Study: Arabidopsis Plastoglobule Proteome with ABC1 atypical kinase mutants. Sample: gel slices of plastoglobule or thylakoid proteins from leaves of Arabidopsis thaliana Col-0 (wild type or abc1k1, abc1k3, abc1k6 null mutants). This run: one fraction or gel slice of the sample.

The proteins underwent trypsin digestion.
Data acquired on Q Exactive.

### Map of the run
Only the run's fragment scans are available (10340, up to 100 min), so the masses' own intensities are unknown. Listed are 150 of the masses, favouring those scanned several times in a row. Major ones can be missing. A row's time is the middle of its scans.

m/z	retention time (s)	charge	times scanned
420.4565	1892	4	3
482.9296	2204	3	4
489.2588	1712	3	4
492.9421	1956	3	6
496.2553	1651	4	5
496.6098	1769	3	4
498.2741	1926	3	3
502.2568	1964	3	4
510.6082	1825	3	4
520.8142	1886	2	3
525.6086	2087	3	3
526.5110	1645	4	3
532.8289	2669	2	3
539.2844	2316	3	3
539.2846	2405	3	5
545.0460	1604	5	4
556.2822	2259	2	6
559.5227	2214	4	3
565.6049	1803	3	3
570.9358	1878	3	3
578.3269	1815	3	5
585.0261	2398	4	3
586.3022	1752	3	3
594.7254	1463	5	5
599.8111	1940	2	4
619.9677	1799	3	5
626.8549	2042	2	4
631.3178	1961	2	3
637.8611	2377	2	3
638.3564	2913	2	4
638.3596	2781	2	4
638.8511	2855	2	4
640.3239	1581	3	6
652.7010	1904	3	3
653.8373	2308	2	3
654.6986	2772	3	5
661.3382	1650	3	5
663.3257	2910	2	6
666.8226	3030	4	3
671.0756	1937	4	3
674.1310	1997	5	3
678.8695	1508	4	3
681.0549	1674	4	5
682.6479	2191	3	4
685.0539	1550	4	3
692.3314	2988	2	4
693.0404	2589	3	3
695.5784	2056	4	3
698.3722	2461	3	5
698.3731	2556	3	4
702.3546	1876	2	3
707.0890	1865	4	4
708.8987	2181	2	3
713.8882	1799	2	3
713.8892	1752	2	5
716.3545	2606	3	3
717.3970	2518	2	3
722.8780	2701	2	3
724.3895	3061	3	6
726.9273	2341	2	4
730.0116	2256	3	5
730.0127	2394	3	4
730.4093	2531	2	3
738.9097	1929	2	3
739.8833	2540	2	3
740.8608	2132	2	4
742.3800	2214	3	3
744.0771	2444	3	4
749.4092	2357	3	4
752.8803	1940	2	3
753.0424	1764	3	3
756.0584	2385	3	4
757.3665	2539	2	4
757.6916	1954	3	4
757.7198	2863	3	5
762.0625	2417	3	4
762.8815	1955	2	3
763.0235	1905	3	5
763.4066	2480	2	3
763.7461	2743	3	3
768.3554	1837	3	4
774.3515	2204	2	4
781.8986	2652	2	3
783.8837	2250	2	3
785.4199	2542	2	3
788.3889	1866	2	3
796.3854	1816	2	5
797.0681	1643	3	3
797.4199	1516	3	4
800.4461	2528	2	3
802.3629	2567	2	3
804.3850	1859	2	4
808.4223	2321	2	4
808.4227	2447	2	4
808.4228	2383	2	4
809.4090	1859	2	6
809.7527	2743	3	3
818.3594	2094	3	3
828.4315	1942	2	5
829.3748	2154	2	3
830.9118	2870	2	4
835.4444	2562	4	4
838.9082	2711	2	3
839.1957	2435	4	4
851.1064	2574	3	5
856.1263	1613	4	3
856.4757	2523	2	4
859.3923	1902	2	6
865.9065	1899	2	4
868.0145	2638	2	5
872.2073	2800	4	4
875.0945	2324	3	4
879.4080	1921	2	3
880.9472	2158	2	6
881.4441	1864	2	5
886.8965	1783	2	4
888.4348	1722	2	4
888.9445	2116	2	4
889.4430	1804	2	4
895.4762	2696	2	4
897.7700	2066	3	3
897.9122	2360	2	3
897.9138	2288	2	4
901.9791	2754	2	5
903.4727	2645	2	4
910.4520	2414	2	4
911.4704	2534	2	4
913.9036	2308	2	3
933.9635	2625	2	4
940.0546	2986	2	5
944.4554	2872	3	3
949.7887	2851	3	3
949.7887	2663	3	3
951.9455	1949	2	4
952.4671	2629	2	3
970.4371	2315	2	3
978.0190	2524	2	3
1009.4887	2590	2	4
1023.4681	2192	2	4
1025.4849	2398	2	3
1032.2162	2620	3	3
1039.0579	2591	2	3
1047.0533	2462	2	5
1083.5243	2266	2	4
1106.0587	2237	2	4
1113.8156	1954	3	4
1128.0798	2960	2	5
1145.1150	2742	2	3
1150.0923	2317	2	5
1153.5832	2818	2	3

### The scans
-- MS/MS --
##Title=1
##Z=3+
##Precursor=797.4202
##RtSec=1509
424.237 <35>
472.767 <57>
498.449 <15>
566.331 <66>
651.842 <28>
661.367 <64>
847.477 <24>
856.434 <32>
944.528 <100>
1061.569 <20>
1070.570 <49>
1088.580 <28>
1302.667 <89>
Candidate sequences:
1. EPQKPVPPSQPSSSPPPSPPPQK - 60%
Annotated peaks: y5 at 566.331 | y8 at 847.477 | y8^2 at 424.237 | y9 at 944.528 | y9^2 at 472.767 | y13 at 1302.667 | y13^2 at 651.842 | y17^2 at 856.434 | b10 at 1088.580 | b6-H2O at 661.367 | b10-H2O at 1070.570

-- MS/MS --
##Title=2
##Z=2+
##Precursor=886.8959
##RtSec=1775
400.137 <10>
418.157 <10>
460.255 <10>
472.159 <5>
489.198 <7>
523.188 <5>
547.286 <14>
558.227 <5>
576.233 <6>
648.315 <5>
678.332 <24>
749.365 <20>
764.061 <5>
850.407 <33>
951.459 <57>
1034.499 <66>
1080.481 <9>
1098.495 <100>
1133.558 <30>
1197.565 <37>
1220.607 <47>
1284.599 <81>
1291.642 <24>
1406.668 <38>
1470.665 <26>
Candidate sequences:
1. NSTDASVM[Oxidation]TTAMSGVER - 99%
Annotated peaks: y4 at 460.255 | y5 at 547.286 | y6 at 678.332 | y7 at 749.365 | y8 at 850.407 | y9 at 951.459 | y10 at 1098.495 | y11 at 1197.565 | y12 at 1284.599 | y14 at 1470.665 | b4 at 418.157 | b5 at 489.198 | b6 at 576.233 | y10-CH4SO at 1034.499 | y10-H2O at 1080.481 | y12-CH4SO at 1220.607 | y13-CH4SO at 1291.642 | y14-CH4SO at 1406.668 | b6-H2O at 558.227

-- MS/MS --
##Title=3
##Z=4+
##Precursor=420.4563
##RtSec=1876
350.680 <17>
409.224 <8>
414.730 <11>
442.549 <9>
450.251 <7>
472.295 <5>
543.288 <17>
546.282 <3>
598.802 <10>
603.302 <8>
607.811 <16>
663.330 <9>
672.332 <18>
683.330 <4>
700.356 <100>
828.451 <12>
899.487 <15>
Candidate sequences:
1. TSFEEWAKPGHFSR - 99%
Annotated peaks: y3 at 409.224 | y4 at 546.282 | y5 at 603.302 | y6 at 700.356 | y6^2 at 350.680 | y7 at 828.451 | y7^2 at 414.730 | y8 at 899.487 | y8^2 at 450.251 | y9^2 at 543.288 | y10^2 at 607.811 | y11^2 at 672.332 | y6-NH3 at 683.330 | y10-H2O^2 at 598.802 | y11-H2O^2 at 663.330

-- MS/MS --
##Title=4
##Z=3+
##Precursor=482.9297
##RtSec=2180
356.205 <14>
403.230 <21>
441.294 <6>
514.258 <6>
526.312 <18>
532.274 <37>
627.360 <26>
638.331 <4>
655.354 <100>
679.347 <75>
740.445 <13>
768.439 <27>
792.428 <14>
Candidate sequences:
1. RAQLGEIFELDR - 99%
Annotated peaks: y3 at 403.230 | y4 at 532.274 | y5 at 679.347 | y6 at 792.428 | b3 at 356.205 | b5 at 526.312 | b6 at 655.354 | b7 at 768.439 | y4-H2O at 514.258 | b6-NH3 at 638.331 | a6 at 627.360 | a7 at 740.445

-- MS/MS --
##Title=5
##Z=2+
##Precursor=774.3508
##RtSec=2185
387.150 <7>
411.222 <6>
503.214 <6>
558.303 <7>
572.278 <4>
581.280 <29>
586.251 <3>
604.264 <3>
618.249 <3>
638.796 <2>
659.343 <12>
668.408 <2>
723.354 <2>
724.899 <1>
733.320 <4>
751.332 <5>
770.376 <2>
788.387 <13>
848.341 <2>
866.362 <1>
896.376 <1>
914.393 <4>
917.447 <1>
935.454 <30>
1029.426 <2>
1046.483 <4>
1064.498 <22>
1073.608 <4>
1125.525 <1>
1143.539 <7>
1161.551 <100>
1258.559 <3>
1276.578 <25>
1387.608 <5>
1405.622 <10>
Candidate sequences:
1. AAEDPEFETFYTK - 99%
Annotated peaks: y3 at 411.222 | y5 at 659.343 | y6 at 788.387 | y7 at 935.454 | y8 at 1064.498 | y9 at 1161.551 | y9^2 at 581.280 | y10 at 1276.578 | y10^2 at 638.796 | y11 at 1405.622 | b4 at 387.150 | y6-H2O at 770.376 | y7-H2O at 917.447 | y8-H2O at 1046.483 | y9-H2O at 1143.539 | y9-H2O^2 at 572.278 | y10-H2O at 1258.559 | y11-H2O at 1387.608 | internal PEFE at 503.214 | internal PEFET at 604.264 | internal PEFETF at 751.332

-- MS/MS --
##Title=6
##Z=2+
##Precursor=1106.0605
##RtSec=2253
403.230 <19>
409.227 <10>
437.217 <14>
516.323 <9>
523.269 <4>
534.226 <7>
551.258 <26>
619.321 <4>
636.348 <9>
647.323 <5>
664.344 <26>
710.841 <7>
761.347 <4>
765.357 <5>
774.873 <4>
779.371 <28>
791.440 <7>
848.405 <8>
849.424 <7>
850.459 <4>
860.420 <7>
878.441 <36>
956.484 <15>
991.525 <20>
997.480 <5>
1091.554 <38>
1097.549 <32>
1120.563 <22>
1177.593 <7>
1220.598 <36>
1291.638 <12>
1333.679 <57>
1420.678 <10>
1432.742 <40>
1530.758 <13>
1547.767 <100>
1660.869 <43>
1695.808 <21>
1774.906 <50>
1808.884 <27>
Candidate sequences:
1. LGEHNIDVLEGNEQFINAAK - 99%
Annotated peaks: y4 at 403.230 | y5 at 516.323 | y7 at 791.440 | y10 at 1091.554 | y11 at 1220.598 | y12 at 1333.679 | y13 at 1432.742 | y14 at 1547.767 | y15 at 1660.869 | y16 at 1774.906 | y17^2 at 956.484 | b4 at 437.217 | b5 at 551.258 | b6 at 664.344 | b7 at 779.371 | b8 at 878.441 | b9 at 991.525 | b10 at 1120.563 | b11 at 1177.593 | b12 at 1291.638 | b13 at 1420.678 | b13^2 at 710.841 | b14^2 at 774.873 | b15 at 1695.808 | b15^2 at 848.405 | b16 at 1808.884 | b18^2 at 997.480 | y14-NH3 at 1530.758 | b5-NH3 at 534.226 | b6-NH3 at 647.323 | b8-H2O at 860.420 | a6 at 636.348 | p-NH3^2 at 1097.549

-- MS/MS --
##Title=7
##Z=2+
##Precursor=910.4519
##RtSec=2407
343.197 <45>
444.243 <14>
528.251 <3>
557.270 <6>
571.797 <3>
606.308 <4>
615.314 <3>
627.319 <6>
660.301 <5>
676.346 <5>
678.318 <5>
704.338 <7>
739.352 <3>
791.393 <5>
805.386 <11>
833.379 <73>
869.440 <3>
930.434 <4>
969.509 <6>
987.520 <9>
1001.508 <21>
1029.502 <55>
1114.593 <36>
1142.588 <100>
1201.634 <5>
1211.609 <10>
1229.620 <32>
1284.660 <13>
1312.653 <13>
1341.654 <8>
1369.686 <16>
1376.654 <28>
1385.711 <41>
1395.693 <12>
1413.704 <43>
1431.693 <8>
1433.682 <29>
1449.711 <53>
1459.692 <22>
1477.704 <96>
Candidate sequences:
1. GIDRDFEPVLSM[Oxidation]TPLN - 99%
Annotated peaks: y3 at 343.197 | y4 at 444.243 | y6 at 678.318 | y7 at 791.393 | y9 at 987.520 | b5 at 557.270 | b6 at 704.338 | b7 at 833.379 | b8 at 930.434 | b9 at 1029.502 | b10 at 1142.588 | b10^2 at 571.797 | b11 at 1229.620 | b11^2 at 615.314 | b12 at 1376.654 | b13 at 1477.704 | b13^2 at 739.352 | y6-H2O at 660.301 | y9-H2O at 969.509 | b11-H2O at 1211.609 | b11-H2O^2 at 606.308 | b12-CH4SO at 1312.653 | b13-CH4SO at 1413.704 | b13-H2O at 1459.692 | a6 at 676.346 | a7 at 805.386 | a9 at 1001.508 | a10 at 1114.593 | a13 at 1449.711

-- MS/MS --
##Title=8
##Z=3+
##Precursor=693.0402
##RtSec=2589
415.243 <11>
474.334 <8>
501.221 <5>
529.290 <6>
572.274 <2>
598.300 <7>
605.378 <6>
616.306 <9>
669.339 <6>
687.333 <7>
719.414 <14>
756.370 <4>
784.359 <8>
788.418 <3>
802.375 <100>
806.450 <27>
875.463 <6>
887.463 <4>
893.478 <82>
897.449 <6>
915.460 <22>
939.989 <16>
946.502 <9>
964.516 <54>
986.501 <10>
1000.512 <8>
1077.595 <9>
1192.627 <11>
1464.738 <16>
Candidate sequences:
1. VVPGFLGGSADLASSNMTLLK - 99%
Annotated peaks: y4 at 474.334 | y6 at 719.414 | y7 at 806.450 | y8 at 893.478 | y9 at 964.516 | y10 at 1077.595 | y11 at 1192.627 | y15 at 1464.738 | y19^2 at 939.989 | b11 at 1000.512 | y8-H2O at 875.463 | y9-H2O at 946.502

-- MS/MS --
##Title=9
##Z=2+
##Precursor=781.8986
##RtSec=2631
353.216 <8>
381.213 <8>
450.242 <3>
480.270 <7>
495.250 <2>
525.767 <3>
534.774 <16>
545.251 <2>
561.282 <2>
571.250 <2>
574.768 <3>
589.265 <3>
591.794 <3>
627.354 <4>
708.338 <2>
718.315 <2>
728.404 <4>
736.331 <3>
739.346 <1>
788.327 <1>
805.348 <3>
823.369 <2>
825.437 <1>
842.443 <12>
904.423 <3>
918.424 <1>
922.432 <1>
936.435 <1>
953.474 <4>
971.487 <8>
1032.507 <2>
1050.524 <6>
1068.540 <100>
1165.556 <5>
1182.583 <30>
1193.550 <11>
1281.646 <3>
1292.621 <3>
Candidate sequences:
1. [Gln->pyro-Glu]-QAVVNPENTFFSVK - 99%
Annotated peaks: y5 at 627.354 | y6 at 728.404 | y7 at 842.443 | y8 at 971.487 | y9 at 1068.540 | y9^2 at 534.774 | y10 at 1182.583 | y10^2 at 591.794 | y11 at 1281.646 | b4 at 381.213 | b5 at 495.250 | b9 at 936.435 | y8-H2O at 953.474 | y9-H2O at 1050.524 | y9-H2O^2 at 525.767 | y10-NH3 at 1165.556 | b9-H2O at 918.424 | internal PENTF at 589.265 | internal PENTFF at 736.331

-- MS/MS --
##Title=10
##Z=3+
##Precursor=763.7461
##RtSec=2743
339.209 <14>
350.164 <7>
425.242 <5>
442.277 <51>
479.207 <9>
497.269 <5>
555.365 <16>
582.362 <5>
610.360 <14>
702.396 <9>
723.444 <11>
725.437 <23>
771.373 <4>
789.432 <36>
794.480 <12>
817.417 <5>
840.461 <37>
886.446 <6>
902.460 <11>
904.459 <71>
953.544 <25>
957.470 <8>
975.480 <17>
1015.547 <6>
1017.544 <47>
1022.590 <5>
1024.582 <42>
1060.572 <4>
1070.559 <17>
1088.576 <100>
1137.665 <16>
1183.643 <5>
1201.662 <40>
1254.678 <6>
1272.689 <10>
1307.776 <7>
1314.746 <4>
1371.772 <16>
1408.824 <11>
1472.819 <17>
Candidate sequences:
1. SVYEPLQTGLIAIDSM[Oxidation]IPIGR - 99%
Annotated peaks: y4 at 442.277 | y5 at 555.365 | y6 at 702.396 | y7 at 789.432 | y8 at 904.459 | y9 at 1017.544 | y12 at 1314.746 | y13 at 1371.772 | y14 at 1472.819 | b4 at 479.207 | b7 at 817.417 | b9 at 975.480 | b10 at 1088.576 | b11 at 1201.662 | b12 at 1272.689 | y7-CH4SO at 725.437 | y8-CH4SO at 840.461 | y8-H2O at 886.446 | y9-CH4SO at 953.544 | y10-CH4SO at 1024.582 | y11-CH4SO at 1137.665 | y13-CH4SO at 1307.776 | y14-CH4SO at 1408.824 | b9-H2O at 957.470 | b10-H2O at 1070.559 | b11-H2O at 1183.643 | b12-H2O at 1254.678 | a10 at 1060.572 | internal PLQTGL at 610.360

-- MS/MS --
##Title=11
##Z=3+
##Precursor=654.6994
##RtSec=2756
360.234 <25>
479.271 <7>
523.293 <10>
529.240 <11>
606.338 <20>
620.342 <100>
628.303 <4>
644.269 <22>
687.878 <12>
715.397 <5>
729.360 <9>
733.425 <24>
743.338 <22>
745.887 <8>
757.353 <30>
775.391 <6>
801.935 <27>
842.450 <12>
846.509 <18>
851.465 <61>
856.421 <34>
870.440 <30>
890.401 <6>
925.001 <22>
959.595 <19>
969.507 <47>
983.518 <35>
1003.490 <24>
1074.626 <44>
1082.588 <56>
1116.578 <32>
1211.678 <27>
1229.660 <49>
Candidate sequences:
1. LFVLDYHDLLLPYVNK - 99%
Annotated peaks: y4 at 523.293 | y5 at 620.342 | y6 at 733.425 | y7 at 846.509 | y8 at 959.595 | y9 at 1074.626 | y10 at 1211.678 | y10^2 at 606.338 | y11^2 at 687.878 | y15^2 at 925.001 | b3 at 360.234 | b8 at 1003.490 | b9 at 1116.578 | b10 at 1229.660 | b13^2 at 801.935 | b14^2 at 851.465 | internal LDYH at 529.240

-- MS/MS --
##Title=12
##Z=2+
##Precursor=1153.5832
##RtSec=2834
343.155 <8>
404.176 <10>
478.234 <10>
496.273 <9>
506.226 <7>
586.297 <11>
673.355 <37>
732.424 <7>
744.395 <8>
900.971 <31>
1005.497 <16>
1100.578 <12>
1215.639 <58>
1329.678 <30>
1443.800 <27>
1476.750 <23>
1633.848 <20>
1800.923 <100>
Candidate sequences:
1. GEVGYPGGIFNPLNFAPTQEAK - 90%
Annotated peaks: y6 at 673.355 | y7 at 744.395 | y9 at 1005.497 | y11 at 1215.639 | y12 at 1329.678 | y13 at 1476.750 | y17 at 1800.923 | y17^2 at 900.971 | b4 at 343.155 | b5 at 506.226 | y10-H2O at 1100.578 | a5 at 478.234 | internal PGGIFN at 586.297

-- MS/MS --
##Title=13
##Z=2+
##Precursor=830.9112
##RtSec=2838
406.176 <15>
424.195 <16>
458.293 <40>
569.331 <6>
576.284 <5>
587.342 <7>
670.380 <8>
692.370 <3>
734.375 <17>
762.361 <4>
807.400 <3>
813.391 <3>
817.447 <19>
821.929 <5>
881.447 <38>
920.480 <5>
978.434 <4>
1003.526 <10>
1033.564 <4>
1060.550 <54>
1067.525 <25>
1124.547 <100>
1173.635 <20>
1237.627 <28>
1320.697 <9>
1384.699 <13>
Candidate sequences:
1. EFFLGWFM[Oxidation]EPLTK - 99%
Annotated peaks: y4 at 458.293 | y5 at 587.342 | y6 at 734.375 | y7 at 881.447 | y8 at 1067.525 | y9 at 1124.547 | y10 at 1237.627 | y11 at 1384.699 | y5-H2O at 569.331 | y6-CH4SO at 670.380 | y7-CH4SO at 817.447 | y8-CH4SO at 1003.526 | y9-CH4SO at 1060.550 | y10-CH4SO at 1173.635 | y11-CH4SO at 1320.697 | b3-H2O at 406.176 | b5-H2O at 576.284 | b6-H2O at 762.361

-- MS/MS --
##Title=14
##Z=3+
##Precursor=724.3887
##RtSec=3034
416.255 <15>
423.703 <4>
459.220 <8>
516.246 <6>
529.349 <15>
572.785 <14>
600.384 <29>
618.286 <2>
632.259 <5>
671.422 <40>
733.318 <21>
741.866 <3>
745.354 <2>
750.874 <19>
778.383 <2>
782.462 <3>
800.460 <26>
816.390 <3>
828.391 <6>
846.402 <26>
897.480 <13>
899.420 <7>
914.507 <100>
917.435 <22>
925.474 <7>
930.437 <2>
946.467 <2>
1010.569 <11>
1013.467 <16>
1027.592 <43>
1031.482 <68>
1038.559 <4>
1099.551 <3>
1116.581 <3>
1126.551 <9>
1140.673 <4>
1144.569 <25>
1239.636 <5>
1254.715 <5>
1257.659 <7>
Candidate sequences:
1. TPGFSGADLANLLNEAAILAGR - 98%
Annotated peaks: y5 at 529.349 | y6 at 600.384 | y7 at 671.422 | y8 at 800.460 | y9 at 914.507 | y10 at 1027.592 | y11 at 1140.673 | y12 at 1254.715 | b7 at 618.286 | b8 at 733.318 | b9 at 846.402 | b10 at 917.435 | b11 at 1031.482 | b12 at 1144.569 | b13 at 1257.659 | y8-H2O at 782.462 | y9-NH3 at 897.480 | y10-NH3 at 1010.569 | b9-H2O at 828.391 | b10-H2O at 899.420 | b11-H2O at 1013.467 | b12-H2O at 1126.551 | b13-H2O at 1239.636

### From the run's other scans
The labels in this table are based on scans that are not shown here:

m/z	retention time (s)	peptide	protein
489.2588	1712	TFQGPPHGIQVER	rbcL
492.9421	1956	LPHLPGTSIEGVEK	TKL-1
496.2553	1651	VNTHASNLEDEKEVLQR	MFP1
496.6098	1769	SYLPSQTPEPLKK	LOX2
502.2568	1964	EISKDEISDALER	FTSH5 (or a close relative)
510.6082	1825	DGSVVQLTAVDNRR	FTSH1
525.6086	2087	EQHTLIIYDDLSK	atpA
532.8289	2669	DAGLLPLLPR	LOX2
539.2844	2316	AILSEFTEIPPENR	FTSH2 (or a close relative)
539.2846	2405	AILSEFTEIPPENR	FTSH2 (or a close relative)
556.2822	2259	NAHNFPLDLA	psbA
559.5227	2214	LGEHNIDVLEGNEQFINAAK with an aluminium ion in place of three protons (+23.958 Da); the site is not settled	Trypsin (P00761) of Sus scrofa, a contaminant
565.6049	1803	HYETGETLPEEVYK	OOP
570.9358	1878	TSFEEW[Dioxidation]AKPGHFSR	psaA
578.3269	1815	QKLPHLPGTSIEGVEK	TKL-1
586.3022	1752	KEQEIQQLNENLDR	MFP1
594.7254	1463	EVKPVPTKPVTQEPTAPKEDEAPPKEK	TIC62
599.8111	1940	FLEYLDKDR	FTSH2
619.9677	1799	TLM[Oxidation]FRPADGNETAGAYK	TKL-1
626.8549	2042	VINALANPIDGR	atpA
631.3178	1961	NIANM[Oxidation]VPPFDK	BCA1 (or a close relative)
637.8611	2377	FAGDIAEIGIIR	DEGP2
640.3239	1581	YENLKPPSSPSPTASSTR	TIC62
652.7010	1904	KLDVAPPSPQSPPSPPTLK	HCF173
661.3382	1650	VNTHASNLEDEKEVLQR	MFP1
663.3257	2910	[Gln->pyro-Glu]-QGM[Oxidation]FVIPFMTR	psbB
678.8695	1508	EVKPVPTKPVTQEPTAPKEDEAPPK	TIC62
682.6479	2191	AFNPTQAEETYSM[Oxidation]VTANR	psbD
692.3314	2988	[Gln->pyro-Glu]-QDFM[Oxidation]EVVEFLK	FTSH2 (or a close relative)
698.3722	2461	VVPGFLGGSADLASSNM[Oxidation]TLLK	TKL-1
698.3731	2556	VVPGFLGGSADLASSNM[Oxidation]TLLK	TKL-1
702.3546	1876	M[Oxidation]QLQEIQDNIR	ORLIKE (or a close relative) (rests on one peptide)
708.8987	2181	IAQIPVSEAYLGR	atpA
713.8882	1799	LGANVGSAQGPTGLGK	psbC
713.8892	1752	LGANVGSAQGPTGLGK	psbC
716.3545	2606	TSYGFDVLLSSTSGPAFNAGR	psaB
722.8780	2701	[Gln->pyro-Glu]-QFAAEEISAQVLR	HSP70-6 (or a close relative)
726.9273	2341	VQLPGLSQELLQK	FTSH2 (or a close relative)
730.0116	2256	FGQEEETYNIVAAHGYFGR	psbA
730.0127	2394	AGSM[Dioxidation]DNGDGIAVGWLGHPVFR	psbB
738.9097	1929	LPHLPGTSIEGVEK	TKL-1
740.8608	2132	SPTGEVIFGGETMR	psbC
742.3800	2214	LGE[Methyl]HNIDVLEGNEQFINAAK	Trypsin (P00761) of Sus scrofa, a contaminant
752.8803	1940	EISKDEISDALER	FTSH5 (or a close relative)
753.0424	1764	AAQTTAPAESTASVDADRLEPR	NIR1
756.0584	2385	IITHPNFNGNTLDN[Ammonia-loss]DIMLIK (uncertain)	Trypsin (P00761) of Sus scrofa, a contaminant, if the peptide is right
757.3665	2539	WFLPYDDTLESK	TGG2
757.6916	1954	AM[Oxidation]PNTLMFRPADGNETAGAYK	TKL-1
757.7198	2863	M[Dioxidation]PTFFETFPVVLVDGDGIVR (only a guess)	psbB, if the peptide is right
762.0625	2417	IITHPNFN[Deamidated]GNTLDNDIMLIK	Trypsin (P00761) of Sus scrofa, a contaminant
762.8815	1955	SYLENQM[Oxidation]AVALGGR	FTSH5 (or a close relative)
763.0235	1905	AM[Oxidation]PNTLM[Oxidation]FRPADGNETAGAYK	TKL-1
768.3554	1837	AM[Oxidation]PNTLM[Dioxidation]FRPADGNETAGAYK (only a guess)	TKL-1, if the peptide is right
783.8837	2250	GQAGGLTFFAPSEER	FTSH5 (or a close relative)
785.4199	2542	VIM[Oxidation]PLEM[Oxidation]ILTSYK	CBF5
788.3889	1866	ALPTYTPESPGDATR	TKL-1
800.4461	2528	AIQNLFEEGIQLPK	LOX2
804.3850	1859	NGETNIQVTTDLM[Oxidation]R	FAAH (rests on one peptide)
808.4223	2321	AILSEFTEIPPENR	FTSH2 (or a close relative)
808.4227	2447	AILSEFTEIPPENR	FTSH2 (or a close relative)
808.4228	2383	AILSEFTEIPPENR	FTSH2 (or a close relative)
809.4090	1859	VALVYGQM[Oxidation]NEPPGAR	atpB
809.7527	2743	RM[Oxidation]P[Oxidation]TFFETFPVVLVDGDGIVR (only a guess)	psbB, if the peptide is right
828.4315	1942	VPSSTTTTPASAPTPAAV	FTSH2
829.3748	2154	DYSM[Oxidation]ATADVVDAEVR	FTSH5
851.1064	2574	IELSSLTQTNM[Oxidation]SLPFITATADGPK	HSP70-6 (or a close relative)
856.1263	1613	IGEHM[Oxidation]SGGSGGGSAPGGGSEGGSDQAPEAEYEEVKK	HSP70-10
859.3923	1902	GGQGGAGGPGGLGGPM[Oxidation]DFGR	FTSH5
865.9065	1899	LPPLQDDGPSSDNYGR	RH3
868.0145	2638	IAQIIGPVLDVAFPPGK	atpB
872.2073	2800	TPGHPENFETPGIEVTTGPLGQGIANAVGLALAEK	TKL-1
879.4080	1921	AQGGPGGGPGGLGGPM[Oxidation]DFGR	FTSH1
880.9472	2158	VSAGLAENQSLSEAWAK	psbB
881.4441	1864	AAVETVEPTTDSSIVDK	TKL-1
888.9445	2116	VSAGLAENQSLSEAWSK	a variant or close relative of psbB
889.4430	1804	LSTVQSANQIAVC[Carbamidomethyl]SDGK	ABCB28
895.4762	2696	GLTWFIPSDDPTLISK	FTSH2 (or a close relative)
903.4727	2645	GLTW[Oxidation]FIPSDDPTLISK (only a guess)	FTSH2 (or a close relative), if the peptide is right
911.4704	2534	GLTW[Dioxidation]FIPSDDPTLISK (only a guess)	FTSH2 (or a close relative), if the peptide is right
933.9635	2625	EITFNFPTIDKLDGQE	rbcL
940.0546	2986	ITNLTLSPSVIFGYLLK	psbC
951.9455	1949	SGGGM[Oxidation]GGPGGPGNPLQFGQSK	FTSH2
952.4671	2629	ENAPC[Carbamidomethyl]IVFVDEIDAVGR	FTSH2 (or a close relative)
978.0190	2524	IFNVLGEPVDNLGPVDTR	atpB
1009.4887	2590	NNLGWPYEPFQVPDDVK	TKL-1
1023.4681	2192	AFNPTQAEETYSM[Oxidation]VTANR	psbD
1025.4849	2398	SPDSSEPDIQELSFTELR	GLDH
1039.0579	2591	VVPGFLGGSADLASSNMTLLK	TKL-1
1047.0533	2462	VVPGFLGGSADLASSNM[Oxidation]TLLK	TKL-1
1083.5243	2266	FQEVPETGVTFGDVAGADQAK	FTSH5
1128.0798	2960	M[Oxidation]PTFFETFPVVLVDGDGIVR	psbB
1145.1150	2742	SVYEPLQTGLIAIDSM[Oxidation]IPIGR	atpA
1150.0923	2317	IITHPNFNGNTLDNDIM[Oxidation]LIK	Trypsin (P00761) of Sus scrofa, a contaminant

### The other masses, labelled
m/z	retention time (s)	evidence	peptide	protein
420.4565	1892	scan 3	TSFEEWAKPGHFSR	psaA
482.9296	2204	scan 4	RAQLGEIFELDR	psbB
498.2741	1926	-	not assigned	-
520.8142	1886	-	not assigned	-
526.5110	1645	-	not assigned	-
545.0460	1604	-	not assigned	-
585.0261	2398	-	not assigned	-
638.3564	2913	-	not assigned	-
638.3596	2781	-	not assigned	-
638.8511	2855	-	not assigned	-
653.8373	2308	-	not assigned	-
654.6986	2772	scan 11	LFVLDYHDLLLPYVNK	LOX2
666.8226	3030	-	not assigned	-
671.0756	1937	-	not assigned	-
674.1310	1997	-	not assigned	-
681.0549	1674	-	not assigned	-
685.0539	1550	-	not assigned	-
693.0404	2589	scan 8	VVPGFLGGSADLASSNMTLLK	TKL-1
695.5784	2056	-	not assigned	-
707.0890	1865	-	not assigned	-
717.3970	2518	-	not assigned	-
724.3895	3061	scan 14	TPGFSGADLANLLNEAAILAGR	FTSH2 (or a close relative)
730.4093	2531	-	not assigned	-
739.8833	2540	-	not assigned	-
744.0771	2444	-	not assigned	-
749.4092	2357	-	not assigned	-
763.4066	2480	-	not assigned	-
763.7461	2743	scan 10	SVYEPLQTGLIAIDSM[Oxidation]IPIGR	atpA
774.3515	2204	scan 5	AAEDPEFETFYTK	psbD
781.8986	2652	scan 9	[Gln->pyro-Glu]-QAVVNPENTFFSVK	HSP70-6 (or a close relative)
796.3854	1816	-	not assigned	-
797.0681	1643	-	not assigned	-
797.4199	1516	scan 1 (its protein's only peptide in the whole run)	EPQKPVPPSQPSSSPPPSPPPQK (uncertain)	OHP2, if the peptide is right (rests on one peptide)
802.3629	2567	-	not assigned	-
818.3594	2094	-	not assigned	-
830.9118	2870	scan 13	EFFLGWFM[Oxidation]EPLTK	TGG2 (or a close relative)
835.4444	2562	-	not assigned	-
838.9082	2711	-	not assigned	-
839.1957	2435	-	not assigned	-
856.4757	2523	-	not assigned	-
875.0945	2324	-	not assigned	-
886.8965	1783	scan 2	NSTDASVM[Oxidation]TTAMSGVER	ABC1K1
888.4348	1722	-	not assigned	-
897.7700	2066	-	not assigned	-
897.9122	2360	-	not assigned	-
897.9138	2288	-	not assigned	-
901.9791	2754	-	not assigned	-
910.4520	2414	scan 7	GIDRDFEPVLSM[Oxidation]TPLN	psbC
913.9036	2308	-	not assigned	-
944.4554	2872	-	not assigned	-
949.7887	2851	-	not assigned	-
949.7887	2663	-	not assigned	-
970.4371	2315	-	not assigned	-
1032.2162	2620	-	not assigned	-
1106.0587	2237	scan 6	LGEHNIDVLEGNEQFINAAK	Trypsin (P00761) of Sus scrofa, a contaminant
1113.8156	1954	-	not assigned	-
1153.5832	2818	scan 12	GEVGYPGGIFNPLNFAPTQEAK	LHCA4

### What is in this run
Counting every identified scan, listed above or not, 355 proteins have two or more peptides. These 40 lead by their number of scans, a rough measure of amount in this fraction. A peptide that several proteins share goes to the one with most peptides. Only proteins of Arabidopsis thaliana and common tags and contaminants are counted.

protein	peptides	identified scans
Trypsin (P00761, Sus scrofa), a common contaminant	24	313
Photosystem II CP47 reaction center protein (psbB, P56777)	29	218
Transketolase-1, chloroplastic (TKL-1, Q8RWV0)	52	194
ATP-dependent zinc metalloprotease FTSH 2, chloroplastic (FTSH2, O80860)	43	153
ATP-dependent zinc metalloprotease FTSH 5, chloroplastic (FTSH5, Q9FH02)	31	145
Photosystem II CP43 reaction center protein (psbC, P56778)	18	99
Lipoxygenase 2, chloroplastic (LOX2, P38418)	41	81
Photosystem I P700 chlorophyll a apoprotein A1 (psaA, P56766)	21	81
Heat shock 70 kDa protein 6, chloroplastic (HSP70-6, Q9STW6)	28	75
Myrosinase 2 (TGG2, Q9C5C2)	27	64
MAR-binding filament-like protein 1 (MFP1, Q9LW85)	22	56
ATP synthase subunit beta, chloroplastic (atpB, P19366)	18	52
Photosystem II D2 protein (psbD, P56761)	11	52
Photosystem I P700 chlorophyll a apoprotein A2 (psaB, P56767)	15	49
ATP synthase subunit alpha, chloroplastic (atpA, P56757)	13	43
Ribulose bisphosphate carboxylase large chain (rbcL, O03042)	21	39
V-type proton ATPase catalytic subunit A (VHA-A, O23654)	22	37
Protein TIC 62, chloroplastic (TIC62, Q8H0U5)	13	37
Heat shock 70 kDa protein 1 (HSP70-1, P22953)	19	35
Protein ACTIVITY OF BC1 COMPLEX KINASE 1, chloroplastic (ABC1K1, Q8RWG1)	20	32
Myrosinase 1 (TGG1, P37702)	16	32
ATP-dependent zinc metalloprotease FTSH 1, chloroplastic (FTSH1, Q39102)	10	32
4-hydroxy-3-methylbut-2-en-1-yl diphosphate synthase (ferredoxin), chloroplastic (ISPG, F4K0E8)	15	30
Protein TOC75-3, chloroplastic (TOC75-3, Q9STE8)	17	29
Ferredoxin--nitrite reductase, chloroplastic (NIR1, Q39161)	16	29
Ribulose bisphosphate carboxylase/oxygenase activase, chloroplastic (RCA, P10896)	16	29
hypothetical protein (AT9943_LOCUS14067, A0A7G2ESL0)	17	28
DEAD-box ATP-dependent RNA helicase 3, chloroplastic (RH3, Q8L7S8)	16	27
Beta-D-glucopyranosyl abscisate beta-glucosidase (BGLU18, Q9SE50)	16	27
Chaperonin 60 subunit beta 1, chloroplastic (CPN60B1, P21240)	16	26
Protein ACTIVITY OF BC1 COMPLEX KINASE 3, chloroplastic (ABC1K3, Q9MA15)	18	25
Probable carotenoid cleavage dioxygenase 4, chloroplastic (CCD4, O49675)	16	24
Protein PLASTID TRANSCRIPTIONALLY ACTIVE 16, chloroplastic (PTAC16, Q9STF2)	16	24
Polyprotein of EF-Ts, chloroplastic (PETs, Q9SZD6)	18	23
Putative elongation factor TypA-like SVR3, chloroplastic (SVR3, F4K410)	12	23
Photosystem II protein D1 (psbA, P83755)	8	23
Long-chain-fatty-acid--[acyl-carrier-protein] ligase AEE15, chloroplastic (AAE15, Q8W471)	15	22
Peroxisomal fatty acid beta-oxidation multifunctional protein AIM1 (AIM1, Q9ZPI6)	15	22
Chaperone protein ClpC1, chloroplastic (CLPC1, Q9FI56)	15	21
Heat shock 70 kDa protein BIP1 (BIP1, Q9LKR3)	13	21